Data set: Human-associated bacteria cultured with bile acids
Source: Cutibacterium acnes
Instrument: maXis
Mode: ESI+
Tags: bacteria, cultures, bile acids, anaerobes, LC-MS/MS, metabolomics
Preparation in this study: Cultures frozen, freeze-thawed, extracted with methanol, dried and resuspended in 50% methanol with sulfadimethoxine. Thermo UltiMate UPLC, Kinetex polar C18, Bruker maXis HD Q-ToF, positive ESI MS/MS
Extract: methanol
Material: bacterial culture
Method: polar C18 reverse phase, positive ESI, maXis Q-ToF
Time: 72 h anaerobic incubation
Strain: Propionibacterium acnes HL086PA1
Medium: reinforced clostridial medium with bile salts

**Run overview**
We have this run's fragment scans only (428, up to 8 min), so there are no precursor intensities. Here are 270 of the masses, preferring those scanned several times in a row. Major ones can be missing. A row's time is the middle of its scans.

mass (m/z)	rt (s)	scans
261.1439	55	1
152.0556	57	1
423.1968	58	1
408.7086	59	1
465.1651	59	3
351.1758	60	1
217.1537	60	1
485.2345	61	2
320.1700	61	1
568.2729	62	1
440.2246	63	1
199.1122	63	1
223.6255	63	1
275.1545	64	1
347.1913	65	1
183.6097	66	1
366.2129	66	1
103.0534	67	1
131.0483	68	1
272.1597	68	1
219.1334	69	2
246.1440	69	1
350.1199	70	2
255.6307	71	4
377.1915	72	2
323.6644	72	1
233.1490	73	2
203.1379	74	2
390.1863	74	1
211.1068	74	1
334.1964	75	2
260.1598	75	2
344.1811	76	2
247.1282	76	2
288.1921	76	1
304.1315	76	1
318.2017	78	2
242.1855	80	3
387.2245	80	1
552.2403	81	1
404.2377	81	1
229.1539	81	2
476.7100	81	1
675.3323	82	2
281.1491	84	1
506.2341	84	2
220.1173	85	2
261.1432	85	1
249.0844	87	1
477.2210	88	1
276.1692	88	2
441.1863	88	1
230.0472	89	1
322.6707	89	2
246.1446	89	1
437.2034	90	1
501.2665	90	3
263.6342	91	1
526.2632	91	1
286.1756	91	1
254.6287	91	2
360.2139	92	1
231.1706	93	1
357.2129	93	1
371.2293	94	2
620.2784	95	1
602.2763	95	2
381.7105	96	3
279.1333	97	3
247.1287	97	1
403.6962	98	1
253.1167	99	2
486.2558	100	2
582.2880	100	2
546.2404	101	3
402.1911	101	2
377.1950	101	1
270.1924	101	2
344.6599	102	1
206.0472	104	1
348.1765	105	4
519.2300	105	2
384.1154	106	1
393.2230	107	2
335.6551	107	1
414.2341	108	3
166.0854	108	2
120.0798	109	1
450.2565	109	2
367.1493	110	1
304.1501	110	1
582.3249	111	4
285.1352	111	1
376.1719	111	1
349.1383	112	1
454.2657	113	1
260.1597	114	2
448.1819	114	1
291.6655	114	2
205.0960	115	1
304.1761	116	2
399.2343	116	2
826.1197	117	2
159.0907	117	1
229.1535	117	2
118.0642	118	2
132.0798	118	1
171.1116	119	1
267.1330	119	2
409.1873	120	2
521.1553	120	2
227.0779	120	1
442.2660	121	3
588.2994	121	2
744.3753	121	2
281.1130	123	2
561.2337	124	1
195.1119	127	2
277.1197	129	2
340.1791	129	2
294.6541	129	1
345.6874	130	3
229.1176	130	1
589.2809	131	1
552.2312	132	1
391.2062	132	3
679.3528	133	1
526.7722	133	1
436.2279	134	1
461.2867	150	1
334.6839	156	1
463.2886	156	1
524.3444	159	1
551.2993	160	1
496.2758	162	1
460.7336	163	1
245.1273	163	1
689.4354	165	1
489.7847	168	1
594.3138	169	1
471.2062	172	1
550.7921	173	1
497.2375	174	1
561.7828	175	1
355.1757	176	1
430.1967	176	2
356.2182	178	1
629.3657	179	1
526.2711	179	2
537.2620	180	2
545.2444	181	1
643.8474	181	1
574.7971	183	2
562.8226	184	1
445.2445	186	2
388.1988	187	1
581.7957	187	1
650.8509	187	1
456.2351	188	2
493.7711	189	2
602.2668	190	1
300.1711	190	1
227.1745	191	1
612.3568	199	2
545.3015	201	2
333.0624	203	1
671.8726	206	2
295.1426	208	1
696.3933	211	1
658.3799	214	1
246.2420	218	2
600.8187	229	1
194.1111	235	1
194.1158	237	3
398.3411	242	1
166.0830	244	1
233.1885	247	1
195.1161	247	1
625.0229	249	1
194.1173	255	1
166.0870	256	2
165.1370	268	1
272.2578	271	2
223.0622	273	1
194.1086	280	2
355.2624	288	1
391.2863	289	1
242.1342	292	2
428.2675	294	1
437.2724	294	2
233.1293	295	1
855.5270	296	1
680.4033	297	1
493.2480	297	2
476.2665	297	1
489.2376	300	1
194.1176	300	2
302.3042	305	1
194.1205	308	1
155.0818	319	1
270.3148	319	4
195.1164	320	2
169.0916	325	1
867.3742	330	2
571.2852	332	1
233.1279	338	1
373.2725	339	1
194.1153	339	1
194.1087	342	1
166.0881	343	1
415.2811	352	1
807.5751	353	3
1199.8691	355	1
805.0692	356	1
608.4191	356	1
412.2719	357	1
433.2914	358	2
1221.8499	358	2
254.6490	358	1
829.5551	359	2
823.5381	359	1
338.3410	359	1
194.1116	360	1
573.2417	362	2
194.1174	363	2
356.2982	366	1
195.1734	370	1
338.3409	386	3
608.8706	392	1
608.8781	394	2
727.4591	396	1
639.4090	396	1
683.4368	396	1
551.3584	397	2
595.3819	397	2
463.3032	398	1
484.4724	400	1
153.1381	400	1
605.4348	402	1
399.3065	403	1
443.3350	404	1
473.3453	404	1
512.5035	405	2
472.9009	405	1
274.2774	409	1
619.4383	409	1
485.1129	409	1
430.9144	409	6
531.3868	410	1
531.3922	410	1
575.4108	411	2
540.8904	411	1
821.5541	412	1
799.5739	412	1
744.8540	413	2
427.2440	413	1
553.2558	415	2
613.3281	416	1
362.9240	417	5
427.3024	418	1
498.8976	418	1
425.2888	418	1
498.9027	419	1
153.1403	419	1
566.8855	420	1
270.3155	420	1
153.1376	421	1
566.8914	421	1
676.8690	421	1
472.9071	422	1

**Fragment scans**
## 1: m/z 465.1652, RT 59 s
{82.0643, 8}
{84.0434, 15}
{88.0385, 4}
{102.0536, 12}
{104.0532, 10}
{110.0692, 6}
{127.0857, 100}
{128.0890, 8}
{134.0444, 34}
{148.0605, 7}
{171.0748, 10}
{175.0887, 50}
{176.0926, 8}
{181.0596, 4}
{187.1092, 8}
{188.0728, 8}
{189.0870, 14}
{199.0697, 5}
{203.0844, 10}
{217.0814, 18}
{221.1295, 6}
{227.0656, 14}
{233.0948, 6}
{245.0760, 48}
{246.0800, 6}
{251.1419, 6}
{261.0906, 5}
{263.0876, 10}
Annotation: C17H29N4O9S+; most likely C17H28N4O9S as [M+H]+. No structure assigned. Class: Polypeptides.
Peak assignments: 263.0876 = C9H15N2O7+; 261.0906 = C10H17N2O4S+; 251.1419 = C10H23N2O3S+; 245.0760 = C9H13N2O6+; 227.0656 = C9H11N2O5+; 221.1295 = C12H17N2O2+; 217.0814 = C8H13N2O5+; 189.0870 = C7H13N2O4+; 148.0605 = C5H10NO4+; 134.0444 = C4H8NO4+; 127.0857 = C6H11N2O+; 104.0532 = C4H10NS+; 88.0385 = C3H6NO2+; 82.0643 = C5H8N+
Chance of each structure for C17H28N4O9S [M+H]+: 0.22 CSCCC(NC(=O)C(C)N)C(=O)NC(CCC(=O)O)C(=O)NC(CC(=O)O)C(=O)O (in silico); 0.78 none of these

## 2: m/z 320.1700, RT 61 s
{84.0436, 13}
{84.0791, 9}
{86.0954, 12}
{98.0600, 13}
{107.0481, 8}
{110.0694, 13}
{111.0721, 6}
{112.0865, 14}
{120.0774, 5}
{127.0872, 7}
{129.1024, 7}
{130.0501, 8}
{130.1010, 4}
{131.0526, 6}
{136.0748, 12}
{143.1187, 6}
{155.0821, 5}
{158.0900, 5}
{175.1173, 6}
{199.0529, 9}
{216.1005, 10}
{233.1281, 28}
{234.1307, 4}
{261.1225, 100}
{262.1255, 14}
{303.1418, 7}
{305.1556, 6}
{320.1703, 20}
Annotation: Tentatively N=C(N)NCCCC1NC(=O)C(Cc2ccc(O)cc2)NC1=O or a related isomer (C15H21N5O3, [M+H]+).
Peak assignments: 320.1703 = precursor; 261.1225 = C14H17N2O3+ loss of CH5N3; 233.1281 = C13H17N2O2+ loss of C2H5N3O; 155.0821 = C7H11N2O2+; 143.1187 = C7H15N2O+; 136.0748 = C8H10NO+; 130.0501 = C5H8NO3+; 129.1024 = C6H13N2O+; 127.0872 = C6H11N2O+; 120.0774 = C3H10N3O2+; 112.0865 = C5H10N3+; 98.0600 = C5H8NO+; 86.0954 = C5H12N+; 84.0436 = C4H6NO+

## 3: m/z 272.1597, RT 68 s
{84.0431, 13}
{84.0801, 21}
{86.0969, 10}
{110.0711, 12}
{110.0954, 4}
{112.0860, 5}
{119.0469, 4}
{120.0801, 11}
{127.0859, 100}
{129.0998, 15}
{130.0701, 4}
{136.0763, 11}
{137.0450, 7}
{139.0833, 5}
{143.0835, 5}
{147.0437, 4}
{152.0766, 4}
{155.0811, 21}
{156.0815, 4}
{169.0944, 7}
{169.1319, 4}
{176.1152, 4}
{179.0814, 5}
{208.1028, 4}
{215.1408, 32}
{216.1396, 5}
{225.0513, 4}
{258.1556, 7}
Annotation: Tentatively Gly-Pro-Val, CC(C)C(NC(=O)C1CCCN1C(=O)CN)C(=O)O or a related isomer (C12H21N3O4, [M+H]+).
Peak assignments: 179.0814 = C9H11N2O2+; 155.0811 = C7H11N2O2+; 147.0437 = C9H7O2+; 136.0763 = C8H10NO+; 127.0859 = C6H11N2O+; 120.0801 = C8H10N+; 112.0860 = C5H10N3+; 110.0954 = C7H12N+; 110.0711 = C5H8N3+; 86.0969 = C5H12N+; 84.0801 = C5H10N+

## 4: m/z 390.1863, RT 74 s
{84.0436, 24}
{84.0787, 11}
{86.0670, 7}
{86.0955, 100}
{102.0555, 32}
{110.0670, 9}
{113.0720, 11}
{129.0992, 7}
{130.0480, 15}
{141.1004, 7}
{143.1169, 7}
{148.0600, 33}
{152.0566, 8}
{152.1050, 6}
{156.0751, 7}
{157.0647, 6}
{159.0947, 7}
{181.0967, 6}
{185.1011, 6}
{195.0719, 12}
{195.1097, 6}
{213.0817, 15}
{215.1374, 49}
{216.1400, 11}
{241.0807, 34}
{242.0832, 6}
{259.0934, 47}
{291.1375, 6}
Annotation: Tentatively Glu-Leu-Glu, CC(C)CC(NC(=O)C(N)CCC(=O)O)C(=O)NC(CCC(=O)O)C(=O)O or a related isomer (C16H27N3O8, [M+H]+). Class: Polypeptides. This scan alone may not settle the call.
Peak assignments: 259.0934 = C10H15N2O6+; 241.0807 = C10H13N2O5+; 181.0967 = C9H13N2O2+; 157.0647 = C11H9O+; 148.0600 = C5H10NO4+; 143.1169 = C7H15N2O+; 102.0555 = C4H8NO2+; 86.0955 = C5H12N+; 84.0436 = C4H6NO+

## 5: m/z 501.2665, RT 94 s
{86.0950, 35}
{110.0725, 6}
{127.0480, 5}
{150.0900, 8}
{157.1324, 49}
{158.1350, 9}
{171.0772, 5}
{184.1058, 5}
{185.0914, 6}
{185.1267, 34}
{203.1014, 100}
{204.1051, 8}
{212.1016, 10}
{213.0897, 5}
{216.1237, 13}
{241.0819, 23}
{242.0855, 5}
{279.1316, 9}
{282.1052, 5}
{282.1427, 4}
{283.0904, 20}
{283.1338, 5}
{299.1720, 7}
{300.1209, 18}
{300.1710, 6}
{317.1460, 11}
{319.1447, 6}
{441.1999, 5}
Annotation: C21H37N6O8+; most likely C21H36N6O8 as [M+H]+. No structure assigned. Class: Polypeptides.
Peak assignments: 441.1999 = C19H29N4O8+ loss of C2H8N2; 317.1460 = C12H21N4O6+; 300.1209 = C14H20O7+•; 299.1720 = C13H23N4O4+; 283.0904 = C10H13N5O5+•; 282.1052 = C7H16N5O7+; 185.0914 = C8H13N2O3+; 171.0772 = C7H11N2O3+
Chance of each structure for C21H36N6O8 [M+H]+: 0.07 CC(C)CC(NC(=O)C(C)N)C(=O)NC(CC(N)=O)C(=O)N1CCCC1C(=O)NC(CO)C(=O)O (in silico); 0.04 CCC(C)C(NC(=O)C(C)N)C(=O)NC(CC(N)=O)C(=O)N1CCCC1C(=O)NC(CO)C(=O)O (in silico); 0.89 none of these

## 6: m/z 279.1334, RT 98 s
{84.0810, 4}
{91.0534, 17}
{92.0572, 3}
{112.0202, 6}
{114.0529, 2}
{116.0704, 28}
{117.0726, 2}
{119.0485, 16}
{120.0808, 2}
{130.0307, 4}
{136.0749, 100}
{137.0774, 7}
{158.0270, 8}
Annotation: C14H18N2O4, [M+H]+: tyrosyl-proline or an isomer (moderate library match). C(=O)(O)C1CCCN1C(=O)C(N)Cc1ccc(O)cc1. Compound class: Organic acids and derivatives > Carboxylic acids and derivatives.
Peak assignments: 136.0749 = C8H10NO+; 120.0808 = C8H10N+; 119.0485 = C8H7O+; 116.0704 = C5H10NO2+; 91.0534 = C7H7+; 84.0810 = C5H10N+

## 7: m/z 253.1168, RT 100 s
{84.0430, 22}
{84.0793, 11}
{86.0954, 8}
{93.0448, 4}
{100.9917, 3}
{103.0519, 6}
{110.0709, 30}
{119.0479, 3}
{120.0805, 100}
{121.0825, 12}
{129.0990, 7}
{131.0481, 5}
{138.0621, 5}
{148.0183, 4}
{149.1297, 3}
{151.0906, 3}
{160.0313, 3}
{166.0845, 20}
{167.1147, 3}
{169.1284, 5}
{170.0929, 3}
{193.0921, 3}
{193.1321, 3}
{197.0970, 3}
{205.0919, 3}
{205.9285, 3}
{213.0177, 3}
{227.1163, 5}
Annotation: Tentatively Ser-phe, NC(CO)C(=O)NC(Cc1ccccc1)C(=O)O or a related isomer (C12H16N2O4, [M+H]+). This scan alone may not settle the call.
Peak assignments: 120.0805 = C8H10N+; 86.0954 = C5H12N+
Chance of each structure for C12H16N2O4 [M+H]+: 0.13 Ser-phe, NC(CO)C(=O)NC(Cc1ccccc1)C(=O)O; 0.87 none of these

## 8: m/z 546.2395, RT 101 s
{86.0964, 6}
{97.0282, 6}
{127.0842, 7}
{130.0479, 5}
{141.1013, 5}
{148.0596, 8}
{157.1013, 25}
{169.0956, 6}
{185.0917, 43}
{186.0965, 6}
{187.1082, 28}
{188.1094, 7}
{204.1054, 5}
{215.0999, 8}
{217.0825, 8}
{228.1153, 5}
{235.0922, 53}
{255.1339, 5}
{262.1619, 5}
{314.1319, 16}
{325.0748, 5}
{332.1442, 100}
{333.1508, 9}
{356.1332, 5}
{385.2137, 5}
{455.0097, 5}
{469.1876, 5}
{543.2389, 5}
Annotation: C22H36N5O11+; most likely C22H35N5O11 as [M+H]+. No structure assigned. Class: Polypeptides.
Peak assignments: 356.1332 = C16H22NO8+; 333.1508 = C10H25N2O10+; 332.1442 = C13H22N3O7+; 255.1339 = C12H19N2O4+; 235.0922 = C8H15N2O6+; 217.0825 = C8H13N2O5+; 215.0999 = C4H15N4O6+; 187.1082 = C8H15N2O3+; 185.0917 = C8H13N2O3+; 157.1013 = C12H13+; 148.0596 = C5H10NO4+; 141.1013 = C7H13N2O+; 97.0282 = C5H5O2+; 86.0964 = C5H12N+
Chance of each structure for C22H35N5O11 [M+H]+: 0.22 CC(C)C(NC(=O)C(N)CC(=O)O)C(=O)N1CCCC1C(=O)NC(CO)C(=O)NC(CCC(=O)O)C(=O)O (in silico); 0.78 none of these

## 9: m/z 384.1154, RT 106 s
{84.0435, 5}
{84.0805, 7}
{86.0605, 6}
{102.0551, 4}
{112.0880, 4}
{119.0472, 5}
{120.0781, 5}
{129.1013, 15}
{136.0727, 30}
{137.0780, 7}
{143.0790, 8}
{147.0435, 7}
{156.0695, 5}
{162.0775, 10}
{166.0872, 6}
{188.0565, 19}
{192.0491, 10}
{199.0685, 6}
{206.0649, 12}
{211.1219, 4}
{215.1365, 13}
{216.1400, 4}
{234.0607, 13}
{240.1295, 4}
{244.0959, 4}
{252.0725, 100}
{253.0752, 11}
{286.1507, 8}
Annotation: [M+H]+ of C14H17N5O8, probably S-N6-succinyladenosine, O=C(O)CC(Nc1ncnc2c1ncn2C1OC(CO)C(O)C1O)C(=O)O. Class: Purine nucleosides.
Peak assignments: 252.0725 = C9H10N5O4+ (*n1cnc2c(NC(CC(=O)O)C(=O)O)ncnc21); 234.0607 = C8H12NO7+; 206.0649 = C7H12NO6+; 188.0565 = C8H6N5O+; 166.0872 = C9H12NO2+; 162.0775 = C7H8N5+; 147.0435 = C9H7O2+; 129.1013 = C6H13N2O+; 102.0551 = C4H8NO2+; 86.0605 = C4H8NO+; 84.0805 = C5H10N+; 84.0435 = C4H6NO+
Chance of each structure for C14H17N5O8 [M+H]+: 0.77 S-N6-succinyladenosine, O=C(O)CC(Nc1ncnc2c1ncn2C1OC(CO)C(O)C1O)C(=O)O; 0.23 none of these

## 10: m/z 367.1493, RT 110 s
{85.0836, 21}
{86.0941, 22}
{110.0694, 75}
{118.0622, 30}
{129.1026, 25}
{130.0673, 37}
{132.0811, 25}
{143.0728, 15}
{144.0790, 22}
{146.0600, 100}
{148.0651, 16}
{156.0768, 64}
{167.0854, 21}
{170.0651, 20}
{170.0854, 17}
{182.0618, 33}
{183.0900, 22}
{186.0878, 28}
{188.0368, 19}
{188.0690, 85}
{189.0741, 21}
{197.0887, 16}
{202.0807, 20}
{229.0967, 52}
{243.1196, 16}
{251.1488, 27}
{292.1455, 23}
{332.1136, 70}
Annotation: Tentatively 1-beta-D-Glucopyranosyl-L-tryptophan, NC(Cc1cn(C2OC(CO)C(O)C(O)C2O)c2ccccc12)C(=O)O or a related isomer (C17H22N2O7, [M+H]+).
Peak assignments: 332.1136 = C17H18NO6+ loss of H2O + NH3; 229.0967 = C13H13N2O2+; 183.0900 = C9H13NO3+•; 170.0651 = C4H12NO6+; 167.0854 = C13H11+; 146.0600 = C9H8NO+; 143.0728 = C10H9N+•; 132.0811 = C9H10N+; 129.1026 = C6H13N2O+
Chance of each structure for C17H22N2O7 [M+H]+: 0.45 1-beta-D-Glucopyranosyl-L-tryptophan, NC(Cc1cn(C2OC(CO)C(O)C(O)C2O)c2ccccc12)C(=O)O; 0.55 none of these

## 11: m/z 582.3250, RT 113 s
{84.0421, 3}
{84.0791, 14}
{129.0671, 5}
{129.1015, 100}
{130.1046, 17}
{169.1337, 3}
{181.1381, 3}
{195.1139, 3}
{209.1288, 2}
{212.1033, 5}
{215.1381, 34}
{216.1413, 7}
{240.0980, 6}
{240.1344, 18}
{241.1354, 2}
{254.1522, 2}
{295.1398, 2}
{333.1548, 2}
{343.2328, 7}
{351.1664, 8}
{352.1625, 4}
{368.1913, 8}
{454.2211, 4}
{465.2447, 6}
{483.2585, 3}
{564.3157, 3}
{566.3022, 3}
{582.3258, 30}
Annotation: C26H44N7O8+; most likely C26H43N7O8 as [M+H]+. No structure assigned. Class: Polypeptides.
Peak assignments: 582.3258 = precursor; 465.2447 = C21H33N6O6+; 368.1913 = C16H26N5O5+; 351.1664 = C16H23N4O5+; 343.2328 = C16H31N4O4+; 240.1344 = C11H18N3O3+; 215.1381 = C10H19N2O3+; 212.1033 = C9H14N3O3+; 129.1015 = C6H13N2O+

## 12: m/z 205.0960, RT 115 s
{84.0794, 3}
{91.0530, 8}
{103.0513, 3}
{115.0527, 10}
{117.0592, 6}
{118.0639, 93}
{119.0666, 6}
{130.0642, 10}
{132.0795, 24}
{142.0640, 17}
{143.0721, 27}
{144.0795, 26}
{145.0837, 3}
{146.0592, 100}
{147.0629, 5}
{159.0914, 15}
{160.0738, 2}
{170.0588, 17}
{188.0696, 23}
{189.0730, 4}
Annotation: Tryptophan, C11H12N2O2, [M+H]+, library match (level 2). SMILES c1(CC(N)C(=O)O)c[nH]c2ccccc12. Belongs to Indoles and derivatives.
Peak assignments: 188.0696 = C11H10NO2+ loss of NH3; 159.0914 = C10H11N2+ tryptophan immonium; 146.0592 = C9H8NO+ loss of C2H5NO; 143.0721 = C10H9N+•; 130.0642 = C9H8N+ indolylmethyl (quinolinium)

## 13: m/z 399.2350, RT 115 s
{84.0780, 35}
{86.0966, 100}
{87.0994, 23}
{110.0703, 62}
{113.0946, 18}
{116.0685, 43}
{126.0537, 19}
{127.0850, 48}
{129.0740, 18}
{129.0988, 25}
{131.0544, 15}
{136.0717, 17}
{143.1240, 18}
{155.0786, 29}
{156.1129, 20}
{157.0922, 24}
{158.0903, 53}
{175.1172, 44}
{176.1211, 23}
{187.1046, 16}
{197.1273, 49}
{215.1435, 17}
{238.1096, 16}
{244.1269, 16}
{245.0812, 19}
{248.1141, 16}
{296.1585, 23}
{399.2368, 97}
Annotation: Tentatively Pyroglutamylisoleucylarginine, CCC(C)C(NC(=O)C1CCC(=O)N1)C(=O)NC(CCCN=C(N)N)C(=O)O or a related isomer (C17H30N6O5, [M+H]+). This scan alone may not settle the call.
Peak assignments: 399.2368 = precursor; 296.1585 = C12H20N6O3+•; 248.1141 = C13H16N2O3+•; 244.1269 = C8H16N6O3+•; 238.1096 = C15H14N2O+•; 156.1129 = C7H14N3O+; 136.0717 = C3H10N3O3+; 126.0537 = C4H6N4O+•; 110.0703 = C5H8N3+; 86.0966 = C5H12N+
Chance of each structure for C17H30N6O5 [M+H]+: 0.12 Pyroglutamylisoleucylarginine, CCC(C)C(NC(=O)C1CCC(=O)N1)C(=O)NC(CCCN=C(N)N)C(=O)O; 0.06 CC(C)CC(NC(=O)C1CCC(=O)N1)C(=O)NC(CCCN=C(N)N)C(=O)O; 0.82 none of these

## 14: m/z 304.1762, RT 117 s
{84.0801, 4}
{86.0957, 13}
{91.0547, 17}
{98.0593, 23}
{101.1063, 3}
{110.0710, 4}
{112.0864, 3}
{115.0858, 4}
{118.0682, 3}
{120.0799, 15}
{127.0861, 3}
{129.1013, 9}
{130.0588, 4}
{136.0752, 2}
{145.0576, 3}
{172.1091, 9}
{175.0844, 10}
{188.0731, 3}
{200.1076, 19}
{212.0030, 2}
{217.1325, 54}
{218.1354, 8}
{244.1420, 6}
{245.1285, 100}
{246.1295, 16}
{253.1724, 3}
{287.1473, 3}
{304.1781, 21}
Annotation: [M+H]+ of C15H21N5O2; probably N=C(N)NCCCC1NC(=O)C(Cc2ccccc2)NC1=O or a near isomer. Class: Carboxylic acids and derivatives.
Peak assignments: 304.1781 = precursor; 245.1285 = C14H17N2O2+ loss of CH5N3; 200.1076 = C13H14NO+; 172.1091 = C7H14N3O2+; 120.0799 = C8H10N+; 115.0858 = C5H11N2O+; 98.0593 = C5H8NO+; 91.0547 = C7H7+; 86.0957 = C5H12N+

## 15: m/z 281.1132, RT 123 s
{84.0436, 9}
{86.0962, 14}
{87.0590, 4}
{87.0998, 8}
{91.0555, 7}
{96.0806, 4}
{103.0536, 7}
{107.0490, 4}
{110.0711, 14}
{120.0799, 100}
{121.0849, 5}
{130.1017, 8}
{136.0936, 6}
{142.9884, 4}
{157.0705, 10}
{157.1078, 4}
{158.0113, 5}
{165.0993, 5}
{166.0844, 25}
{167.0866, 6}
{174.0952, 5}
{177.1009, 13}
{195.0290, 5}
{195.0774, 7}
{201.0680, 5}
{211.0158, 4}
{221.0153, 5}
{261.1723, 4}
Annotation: [M+H]+ of C13H16N2O5; probably Asp-Phe, NC(CC(=O)O)C(=O)NC(Cc1ccccc1)C(=O)O or a near isomer. Class: Carboxylic acids and derivatives.
Peak assignments: 195.0774 = C9H11N2O3+ loss of C4H6O2; 195.0290 = C9H7O5+ loss of C4H10N2; 120.0799 = C8H10N+; 107.0490 = C7H7O+; 103.0536 = C8H7+; 96.0806 = C6H10N+; 86.0962 = C5H12N+; 84.0436 = C4H6NO+
Chance of each structure for C13H16N2O5 [M+H]+: 0.36 Asp-Phe, NC(CC(=O)O)C(=O)NC(Cc1ccccc1)C(=O)O; 0.30 H-phe-asp-oh, NC(Cc1ccccc1)C(=O)NC(CC(=O)O)C(=O)O; 0.04 beta-aspartyl-phenylalanine, NC(CC(=O)NC(Cc1ccccc1)C(=O)O)C(=O)O; 0.30 none of these

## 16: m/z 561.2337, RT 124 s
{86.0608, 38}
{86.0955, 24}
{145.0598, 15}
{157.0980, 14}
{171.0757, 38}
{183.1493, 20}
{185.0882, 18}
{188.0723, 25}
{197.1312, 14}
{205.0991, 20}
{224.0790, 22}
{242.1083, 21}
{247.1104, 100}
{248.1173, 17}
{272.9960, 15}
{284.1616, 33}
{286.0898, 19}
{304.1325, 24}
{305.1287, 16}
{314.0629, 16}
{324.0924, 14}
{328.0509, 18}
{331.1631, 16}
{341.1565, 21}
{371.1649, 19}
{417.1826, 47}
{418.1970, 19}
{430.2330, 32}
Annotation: [M+NH4]+ of C23H34N3O10P; probably phosphoramidon, CC(C)CC(NP(=O)(O)OC1OC(C)C(O)C(O)C1O)C(=O)NC(Cc1c[nH]c2ccccc12)C(=O)O or a near isomer. This scan alone may not settle the call.
Peak assignments: 417.1826 = C21H28N3O4P+•; 224.0790 = C6H15N3O4P+; 205.0991 = C9H18O3P+; 197.1312 = C8H22O3P+; 183.1493 = C10H19N2O+; 171.0757 = C7H11N2O3+; 157.0980 = C7H13N2O2+; 145.0598 = C5H9N2O3+; 86.0955 = C5H12N+; 86.0608 = C4H8NO+
Chance of each structure for C23H34N3O10P [M+NH4]+: 0.40 phosphoramidon, CC(C)CC(NP(=O)(O)OC1OC(C)C(O)C(O)C1O)C(=O)NC(Cc1c[nH]c2ccccc12)C(=O)O; 0.60 none of these

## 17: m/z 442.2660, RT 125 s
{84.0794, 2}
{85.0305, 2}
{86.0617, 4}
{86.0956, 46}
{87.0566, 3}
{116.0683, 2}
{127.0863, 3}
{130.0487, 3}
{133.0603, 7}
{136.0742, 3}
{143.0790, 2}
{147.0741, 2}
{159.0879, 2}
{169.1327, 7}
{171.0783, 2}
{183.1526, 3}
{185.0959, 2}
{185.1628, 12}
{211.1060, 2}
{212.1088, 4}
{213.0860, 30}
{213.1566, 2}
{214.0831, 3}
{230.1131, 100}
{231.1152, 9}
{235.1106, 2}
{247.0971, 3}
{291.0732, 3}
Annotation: C20H36N5O6+; most likely C20H35N5O6 as [M+H]+. No structure assigned.
Peak assignments: 230.1131 = C9H16N3O4+; 213.0860 = C9H13N2O4+; 169.1327 = C9H17N2O+; 133.0603 = C4H9N2O3+; 86.0956 = C5H12N+
Chance of each structure for C20H35N5O6 [M+H]+: 0.10 CCC(C)C(N)C(=O)NC(C(=O)N1CCCC1C(=O)NC(CC(N)=O)C(=O)O)C(C)C (in silico); 0.07 CC(C)CC(N)C(=O)NC(C(=O)N1CCCC1C(=O)NC(CC(N)=O)C(=O)O)C(C)C (in silico); 0.83 none of these

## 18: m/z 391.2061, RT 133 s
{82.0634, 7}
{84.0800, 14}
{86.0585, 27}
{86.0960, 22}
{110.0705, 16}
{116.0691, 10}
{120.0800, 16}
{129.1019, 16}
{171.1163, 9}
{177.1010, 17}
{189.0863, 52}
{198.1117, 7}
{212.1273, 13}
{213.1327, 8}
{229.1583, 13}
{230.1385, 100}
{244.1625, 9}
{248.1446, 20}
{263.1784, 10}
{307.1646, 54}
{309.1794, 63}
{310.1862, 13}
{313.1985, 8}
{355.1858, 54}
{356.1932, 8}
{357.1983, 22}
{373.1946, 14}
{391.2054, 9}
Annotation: C17H31N2O8+; most likely C17H30N2O8 as [M+H]+. No structure assigned. Class: Carboxylic acids and derivatives. This scan alone may not settle the call.
Peak assignments: 391.2054 = precursor; 373.1946 = C17H29N2O7+ loss of H2O; 355.1858 = C17H27N2O6+ loss of 2 H2O; 310.1862 = C13H28NO7+ loss of C4H3NO; 309.1794 = C16H25N2O4+; 307.1646 = C16H23N2O4+; 230.1385 = C11H20NO4+; 229.1583 = C16H21O+; 212.1273 = C11H18NO3+; 198.1117 = C10H16NO3+; 189.0863 = C7H13N2O4+; 171.1163 = C13H15+; 129.1019 = C6H13N2O+; 120.0800 = C8H10N+; 86.0960 = C5H12N+; 84.0800 = C5H10N+
Chance of each structure for C17H30N2O8 [M+H]+: 0.14 CC(C)CC(NCC(=O)C(O)C(O)C(O)CO)C(=O)N1CCCC1C(=O)O (in silico); 0.86 none of these

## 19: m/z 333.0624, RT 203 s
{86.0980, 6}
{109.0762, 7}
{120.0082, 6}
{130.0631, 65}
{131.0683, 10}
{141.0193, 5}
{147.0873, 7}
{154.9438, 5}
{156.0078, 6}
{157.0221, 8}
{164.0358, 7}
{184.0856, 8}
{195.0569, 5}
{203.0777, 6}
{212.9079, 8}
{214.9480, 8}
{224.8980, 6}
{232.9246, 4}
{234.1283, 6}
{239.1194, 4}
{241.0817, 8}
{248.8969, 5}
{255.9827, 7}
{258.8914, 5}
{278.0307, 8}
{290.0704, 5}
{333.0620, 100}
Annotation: [M+Na]+ of C12H14N4O4S; probably Sulfadimethoxine, COc1cc(NS(=O)(=O)c2ccc(N)cc2)nc(OC)n1 or a near isomer. This ion alone may not settle the call.
Peak assignments: 333.0620 = precursor; 241.0817 = C11H12N3NaO2+•; 203.0777 = C6H11N4O4+; 157.0221 = C3H6N2NaO4+; 147.0873 = C4H11N4O2+; 130.0631 = C7H9NNa+; 109.0762 = C6H9N2+

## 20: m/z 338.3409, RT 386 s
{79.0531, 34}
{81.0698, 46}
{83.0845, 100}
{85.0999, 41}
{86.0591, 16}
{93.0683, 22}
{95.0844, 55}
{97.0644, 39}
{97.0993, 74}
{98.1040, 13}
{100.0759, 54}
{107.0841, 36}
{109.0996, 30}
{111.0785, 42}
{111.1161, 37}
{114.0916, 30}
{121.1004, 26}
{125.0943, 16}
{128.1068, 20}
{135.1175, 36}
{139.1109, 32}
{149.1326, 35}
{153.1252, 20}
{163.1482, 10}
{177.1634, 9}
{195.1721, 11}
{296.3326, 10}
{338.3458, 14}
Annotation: C22H44NO+; most likely C22H43NO as [M+H]+. No structure assigned. Class: Fatty Acyls.
Peak assignments: 296.3326 = C20H42N+ loss of C2H2O; 177.1634 = C13H21+; 163.1482 = C12H19+; 149.1326 = C11H17+; 139.1109 = C9H15O+; 135.1175 = C10H15+; 128.1068 = C7H14NO+; 121.1004 = C9H13+; 114.0916 = C6H12NO+; 111.1161 = C8H15+; 100.0759 = C5H10NO+; 97.0644 = C6H9O+; 86.0591 = C4H8NO+; 83.0845 = C6H11+; 81.0698 = C6H9+

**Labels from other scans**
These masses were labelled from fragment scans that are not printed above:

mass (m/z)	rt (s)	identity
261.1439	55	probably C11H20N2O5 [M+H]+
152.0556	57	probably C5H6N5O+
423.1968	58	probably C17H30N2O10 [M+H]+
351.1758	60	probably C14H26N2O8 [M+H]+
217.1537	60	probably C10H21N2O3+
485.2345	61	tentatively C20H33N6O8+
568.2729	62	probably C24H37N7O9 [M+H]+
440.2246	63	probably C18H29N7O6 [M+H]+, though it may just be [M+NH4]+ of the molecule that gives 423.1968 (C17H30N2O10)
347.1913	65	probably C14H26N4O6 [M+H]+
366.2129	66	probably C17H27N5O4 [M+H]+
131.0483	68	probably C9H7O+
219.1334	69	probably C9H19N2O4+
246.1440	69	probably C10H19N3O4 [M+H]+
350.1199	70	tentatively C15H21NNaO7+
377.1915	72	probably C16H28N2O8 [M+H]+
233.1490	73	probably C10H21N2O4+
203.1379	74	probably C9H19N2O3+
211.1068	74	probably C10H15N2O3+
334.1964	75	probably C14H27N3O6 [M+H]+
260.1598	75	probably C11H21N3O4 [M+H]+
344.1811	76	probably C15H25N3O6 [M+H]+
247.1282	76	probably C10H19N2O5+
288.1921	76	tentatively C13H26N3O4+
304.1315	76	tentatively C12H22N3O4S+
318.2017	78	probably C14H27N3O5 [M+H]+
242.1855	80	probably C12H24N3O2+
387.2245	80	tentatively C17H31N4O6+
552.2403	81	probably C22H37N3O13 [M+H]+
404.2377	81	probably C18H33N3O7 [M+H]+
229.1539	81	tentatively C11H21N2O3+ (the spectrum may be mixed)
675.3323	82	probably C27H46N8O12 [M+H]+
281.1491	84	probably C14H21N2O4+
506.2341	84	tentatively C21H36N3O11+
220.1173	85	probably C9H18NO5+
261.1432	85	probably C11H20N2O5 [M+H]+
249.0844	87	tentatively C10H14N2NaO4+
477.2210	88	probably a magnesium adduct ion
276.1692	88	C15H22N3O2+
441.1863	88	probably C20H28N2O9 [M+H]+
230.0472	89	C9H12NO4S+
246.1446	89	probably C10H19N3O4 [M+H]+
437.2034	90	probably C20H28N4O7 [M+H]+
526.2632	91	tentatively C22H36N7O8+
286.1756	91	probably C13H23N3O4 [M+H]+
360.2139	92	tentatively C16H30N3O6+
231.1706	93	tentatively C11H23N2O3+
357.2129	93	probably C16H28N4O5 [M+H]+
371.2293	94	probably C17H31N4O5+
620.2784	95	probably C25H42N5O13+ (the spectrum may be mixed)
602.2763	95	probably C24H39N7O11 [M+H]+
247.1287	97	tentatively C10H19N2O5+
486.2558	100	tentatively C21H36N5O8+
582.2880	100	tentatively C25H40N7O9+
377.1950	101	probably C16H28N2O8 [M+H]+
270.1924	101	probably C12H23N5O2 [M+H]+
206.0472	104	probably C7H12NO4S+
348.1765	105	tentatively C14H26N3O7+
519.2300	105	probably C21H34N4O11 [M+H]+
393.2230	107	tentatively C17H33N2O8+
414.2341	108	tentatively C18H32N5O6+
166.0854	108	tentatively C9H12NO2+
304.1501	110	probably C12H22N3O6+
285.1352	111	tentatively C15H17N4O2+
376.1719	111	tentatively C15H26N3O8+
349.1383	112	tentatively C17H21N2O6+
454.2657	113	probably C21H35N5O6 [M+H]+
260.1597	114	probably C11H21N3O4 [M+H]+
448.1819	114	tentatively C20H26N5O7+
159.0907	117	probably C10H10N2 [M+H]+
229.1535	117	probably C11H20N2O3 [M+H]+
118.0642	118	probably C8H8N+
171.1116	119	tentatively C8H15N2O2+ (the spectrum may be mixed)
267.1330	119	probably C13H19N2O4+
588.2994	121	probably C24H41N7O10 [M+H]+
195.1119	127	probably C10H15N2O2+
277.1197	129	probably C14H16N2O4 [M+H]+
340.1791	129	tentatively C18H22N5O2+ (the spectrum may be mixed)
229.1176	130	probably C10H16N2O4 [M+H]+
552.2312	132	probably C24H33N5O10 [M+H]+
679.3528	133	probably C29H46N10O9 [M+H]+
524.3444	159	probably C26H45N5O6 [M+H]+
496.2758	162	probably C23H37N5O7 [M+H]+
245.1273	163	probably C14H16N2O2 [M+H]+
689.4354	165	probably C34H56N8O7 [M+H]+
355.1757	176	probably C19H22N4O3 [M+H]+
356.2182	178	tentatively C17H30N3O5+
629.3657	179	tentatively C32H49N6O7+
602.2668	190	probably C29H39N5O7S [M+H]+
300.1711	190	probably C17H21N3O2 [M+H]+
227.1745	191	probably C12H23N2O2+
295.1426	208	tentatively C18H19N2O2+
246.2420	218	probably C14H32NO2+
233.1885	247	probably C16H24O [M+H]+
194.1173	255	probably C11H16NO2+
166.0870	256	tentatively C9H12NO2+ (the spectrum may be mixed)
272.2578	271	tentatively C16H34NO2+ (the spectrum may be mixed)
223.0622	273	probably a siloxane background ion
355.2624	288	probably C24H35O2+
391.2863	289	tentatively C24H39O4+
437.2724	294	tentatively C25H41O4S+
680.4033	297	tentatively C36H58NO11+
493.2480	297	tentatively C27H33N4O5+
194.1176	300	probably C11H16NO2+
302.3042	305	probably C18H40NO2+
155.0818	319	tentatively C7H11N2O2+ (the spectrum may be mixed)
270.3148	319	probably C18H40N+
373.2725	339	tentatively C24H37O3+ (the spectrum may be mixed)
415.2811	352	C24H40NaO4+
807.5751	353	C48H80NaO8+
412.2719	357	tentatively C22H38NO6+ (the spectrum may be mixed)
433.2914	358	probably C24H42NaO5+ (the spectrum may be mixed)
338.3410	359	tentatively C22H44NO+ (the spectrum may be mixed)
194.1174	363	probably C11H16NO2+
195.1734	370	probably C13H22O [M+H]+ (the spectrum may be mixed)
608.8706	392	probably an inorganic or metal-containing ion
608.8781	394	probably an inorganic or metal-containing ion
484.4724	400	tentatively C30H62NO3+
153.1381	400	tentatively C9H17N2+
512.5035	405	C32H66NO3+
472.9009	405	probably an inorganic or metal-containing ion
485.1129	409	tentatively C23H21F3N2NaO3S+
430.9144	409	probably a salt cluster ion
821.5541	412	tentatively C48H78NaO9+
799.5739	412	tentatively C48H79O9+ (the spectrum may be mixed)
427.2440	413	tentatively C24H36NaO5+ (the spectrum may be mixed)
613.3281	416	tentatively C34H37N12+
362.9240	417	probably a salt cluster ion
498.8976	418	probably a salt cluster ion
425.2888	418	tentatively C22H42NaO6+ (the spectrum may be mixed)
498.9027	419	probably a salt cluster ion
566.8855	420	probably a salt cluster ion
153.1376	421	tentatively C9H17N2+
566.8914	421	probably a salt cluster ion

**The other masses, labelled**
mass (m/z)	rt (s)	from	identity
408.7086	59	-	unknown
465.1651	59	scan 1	probably C17H28N4O9S [M+H]+
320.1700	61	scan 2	tentatively N=C(N)NCCCC1NC(=O)C(Cc2ccc(O)cc2)NC1=O or an isomer, C15H21N5O3 [M+H]+
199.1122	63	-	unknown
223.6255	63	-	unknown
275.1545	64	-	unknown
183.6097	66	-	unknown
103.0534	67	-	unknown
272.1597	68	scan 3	tentatively Gly-Pro-Val or an isomer, C12H21N3O4 [M+H]+
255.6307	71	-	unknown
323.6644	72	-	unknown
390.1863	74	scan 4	tentatively Glu-Leu-Glu or an isomer, C16H27N3O8 [M+H]+
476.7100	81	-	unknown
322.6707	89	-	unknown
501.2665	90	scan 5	probably C21H36N6O8 [M+H]+
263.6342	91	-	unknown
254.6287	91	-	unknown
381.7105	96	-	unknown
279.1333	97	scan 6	tentatively tyrosyl-proline or an isomer, C14H18N2O4 [M+H]+
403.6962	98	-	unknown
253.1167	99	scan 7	tentatively Ser-phe or an isomer, C12H16N2O4 [M+H]+
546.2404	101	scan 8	probably C22H35N5O11 [M+H]+
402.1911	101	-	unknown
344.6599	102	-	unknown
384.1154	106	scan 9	likely S-N6-succinyladenosine, C14H17N5O8 [M+H]+
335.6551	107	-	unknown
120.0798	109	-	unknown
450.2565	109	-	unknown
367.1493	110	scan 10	tentatively 1-beta-D-Glucopyranosyl-L-tryptophan or an isomer, C17H22N2O7 [M+H]+
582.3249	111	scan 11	probably C26H43N7O8 [M+H]+
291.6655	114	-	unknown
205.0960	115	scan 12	putatively Tryptophan, C11H12N2O2 [M+H]+
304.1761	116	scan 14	likely N=C(N)NCCCC1NC(=O)C(Cc2ccccc2)NC1=O or an isomer, C15H21N5O2 [M+H]+
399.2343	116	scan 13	tentatively Pyroglutamylisoleucylarginine or an isomer, C17H30N6O5 [M+H]+
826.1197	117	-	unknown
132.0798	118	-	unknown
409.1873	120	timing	probably [2M+H]+ of the molecule that gives 205.0960 (putatively Tryptophan)
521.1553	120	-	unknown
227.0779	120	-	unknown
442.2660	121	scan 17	probably C20H35N5O6 [M+H]+
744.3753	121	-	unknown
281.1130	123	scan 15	likely Asp-Phe or an isomer, C13H16N2O5 [M+H]+
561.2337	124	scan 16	likely phosphoramidon or an isomer, C23H34N3O10P [M+NH4]+
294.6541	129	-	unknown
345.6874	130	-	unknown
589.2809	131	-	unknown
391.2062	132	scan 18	probably C17H30N2O8 [M+H]+
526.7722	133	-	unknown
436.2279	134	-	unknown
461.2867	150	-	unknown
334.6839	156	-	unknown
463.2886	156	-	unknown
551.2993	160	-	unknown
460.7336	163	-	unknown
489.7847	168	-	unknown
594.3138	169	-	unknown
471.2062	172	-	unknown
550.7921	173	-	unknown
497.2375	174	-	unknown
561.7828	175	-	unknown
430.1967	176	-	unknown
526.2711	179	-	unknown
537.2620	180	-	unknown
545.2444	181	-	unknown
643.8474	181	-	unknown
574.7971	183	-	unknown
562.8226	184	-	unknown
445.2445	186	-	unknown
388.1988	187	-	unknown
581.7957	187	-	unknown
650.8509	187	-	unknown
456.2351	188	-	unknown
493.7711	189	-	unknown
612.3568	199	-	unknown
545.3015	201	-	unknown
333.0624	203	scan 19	likely Sulfadimethoxine or an isomer, C12H14N4O4S [M+Na]+, often an added standard
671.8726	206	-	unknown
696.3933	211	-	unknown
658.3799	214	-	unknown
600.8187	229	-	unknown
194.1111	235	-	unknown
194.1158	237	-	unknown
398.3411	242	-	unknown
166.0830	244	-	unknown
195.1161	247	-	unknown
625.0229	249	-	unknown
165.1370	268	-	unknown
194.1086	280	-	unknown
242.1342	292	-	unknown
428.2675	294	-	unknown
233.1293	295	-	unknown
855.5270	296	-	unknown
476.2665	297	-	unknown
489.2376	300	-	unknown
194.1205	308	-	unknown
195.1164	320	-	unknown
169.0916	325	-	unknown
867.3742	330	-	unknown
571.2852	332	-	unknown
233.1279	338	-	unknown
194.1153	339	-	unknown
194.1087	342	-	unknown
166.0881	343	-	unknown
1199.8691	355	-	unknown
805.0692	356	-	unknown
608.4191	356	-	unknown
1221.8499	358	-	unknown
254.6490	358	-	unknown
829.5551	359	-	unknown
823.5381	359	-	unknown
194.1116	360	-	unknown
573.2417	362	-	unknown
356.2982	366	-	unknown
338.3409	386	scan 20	probably C22H43NO [M+H]+
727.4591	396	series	probably an ethoxylated polymer, in a series 44.026 Da apart in neutral mass
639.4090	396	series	probably an ethoxylated polymer, in a series 44.026 Da apart in neutral mass
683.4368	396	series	probably an ethoxylated polymer, in a series 44.026 Da apart in neutral mass
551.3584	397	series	probably an ethoxylated polymer, in a series 44.026 Da apart in neutral mass
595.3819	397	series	probably an ethoxylated polymer, in a series 44.026 Da apart in neutral mass
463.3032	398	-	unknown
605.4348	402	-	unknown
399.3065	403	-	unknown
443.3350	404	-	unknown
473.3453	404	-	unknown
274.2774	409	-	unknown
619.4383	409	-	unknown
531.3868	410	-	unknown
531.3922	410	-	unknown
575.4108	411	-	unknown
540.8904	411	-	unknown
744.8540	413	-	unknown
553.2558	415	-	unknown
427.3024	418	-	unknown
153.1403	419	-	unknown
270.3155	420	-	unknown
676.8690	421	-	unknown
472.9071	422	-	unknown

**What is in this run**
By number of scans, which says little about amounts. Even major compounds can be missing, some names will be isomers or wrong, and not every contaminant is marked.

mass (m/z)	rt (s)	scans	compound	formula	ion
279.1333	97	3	tentatively tyrosyl-proline or an isomer	C14H18N2O4	[M+H]+
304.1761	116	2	likely N=C(N)NCCCC1NC(=O)C(Cc2ccccc2)NC1=O or an isomer	C15H21N5O2	[M+H]+
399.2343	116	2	tentatively Pyroglutamylisoleucylarginine or an isomer	C17H30N6O5	[M+H]+
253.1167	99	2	tentatively Ser-phe or an isomer	C12H16N2O4	[M+H]+
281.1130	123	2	likely Asp-Phe or an isomer	C13H16N2O5	[M+H]+
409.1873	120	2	putatively Tryptophan	C11H12N2O2	probably [2M+H]+
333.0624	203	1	likely Sulfadimethoxine or an isomer, often an added standard	C12H14N4O4S	[M+Na]+
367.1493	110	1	tentatively 1-beta-D-Glucopyranosyl-L-tryptophan or an isomer	C17H22N2O7	[M+H]+
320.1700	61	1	tentatively N=C(N)NCCCC1NC(=O)C(Cc2ccc(O)cc2)NC1=O or an isomer	C15H21N5O3	[M+H]+
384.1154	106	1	likely S-N6-succinyladenosine	C14H17N5O8	[M+H]+
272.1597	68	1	tentatively Gly-Pro-Val or an isomer	C12H21N3O4	[M+H]+
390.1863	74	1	tentatively Glu-Leu-Glu or an isomer	C16H27N3O8	[M+H]+
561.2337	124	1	likely phosphoramidon or an isomer	C23H34N3O10P	[M+NH4]+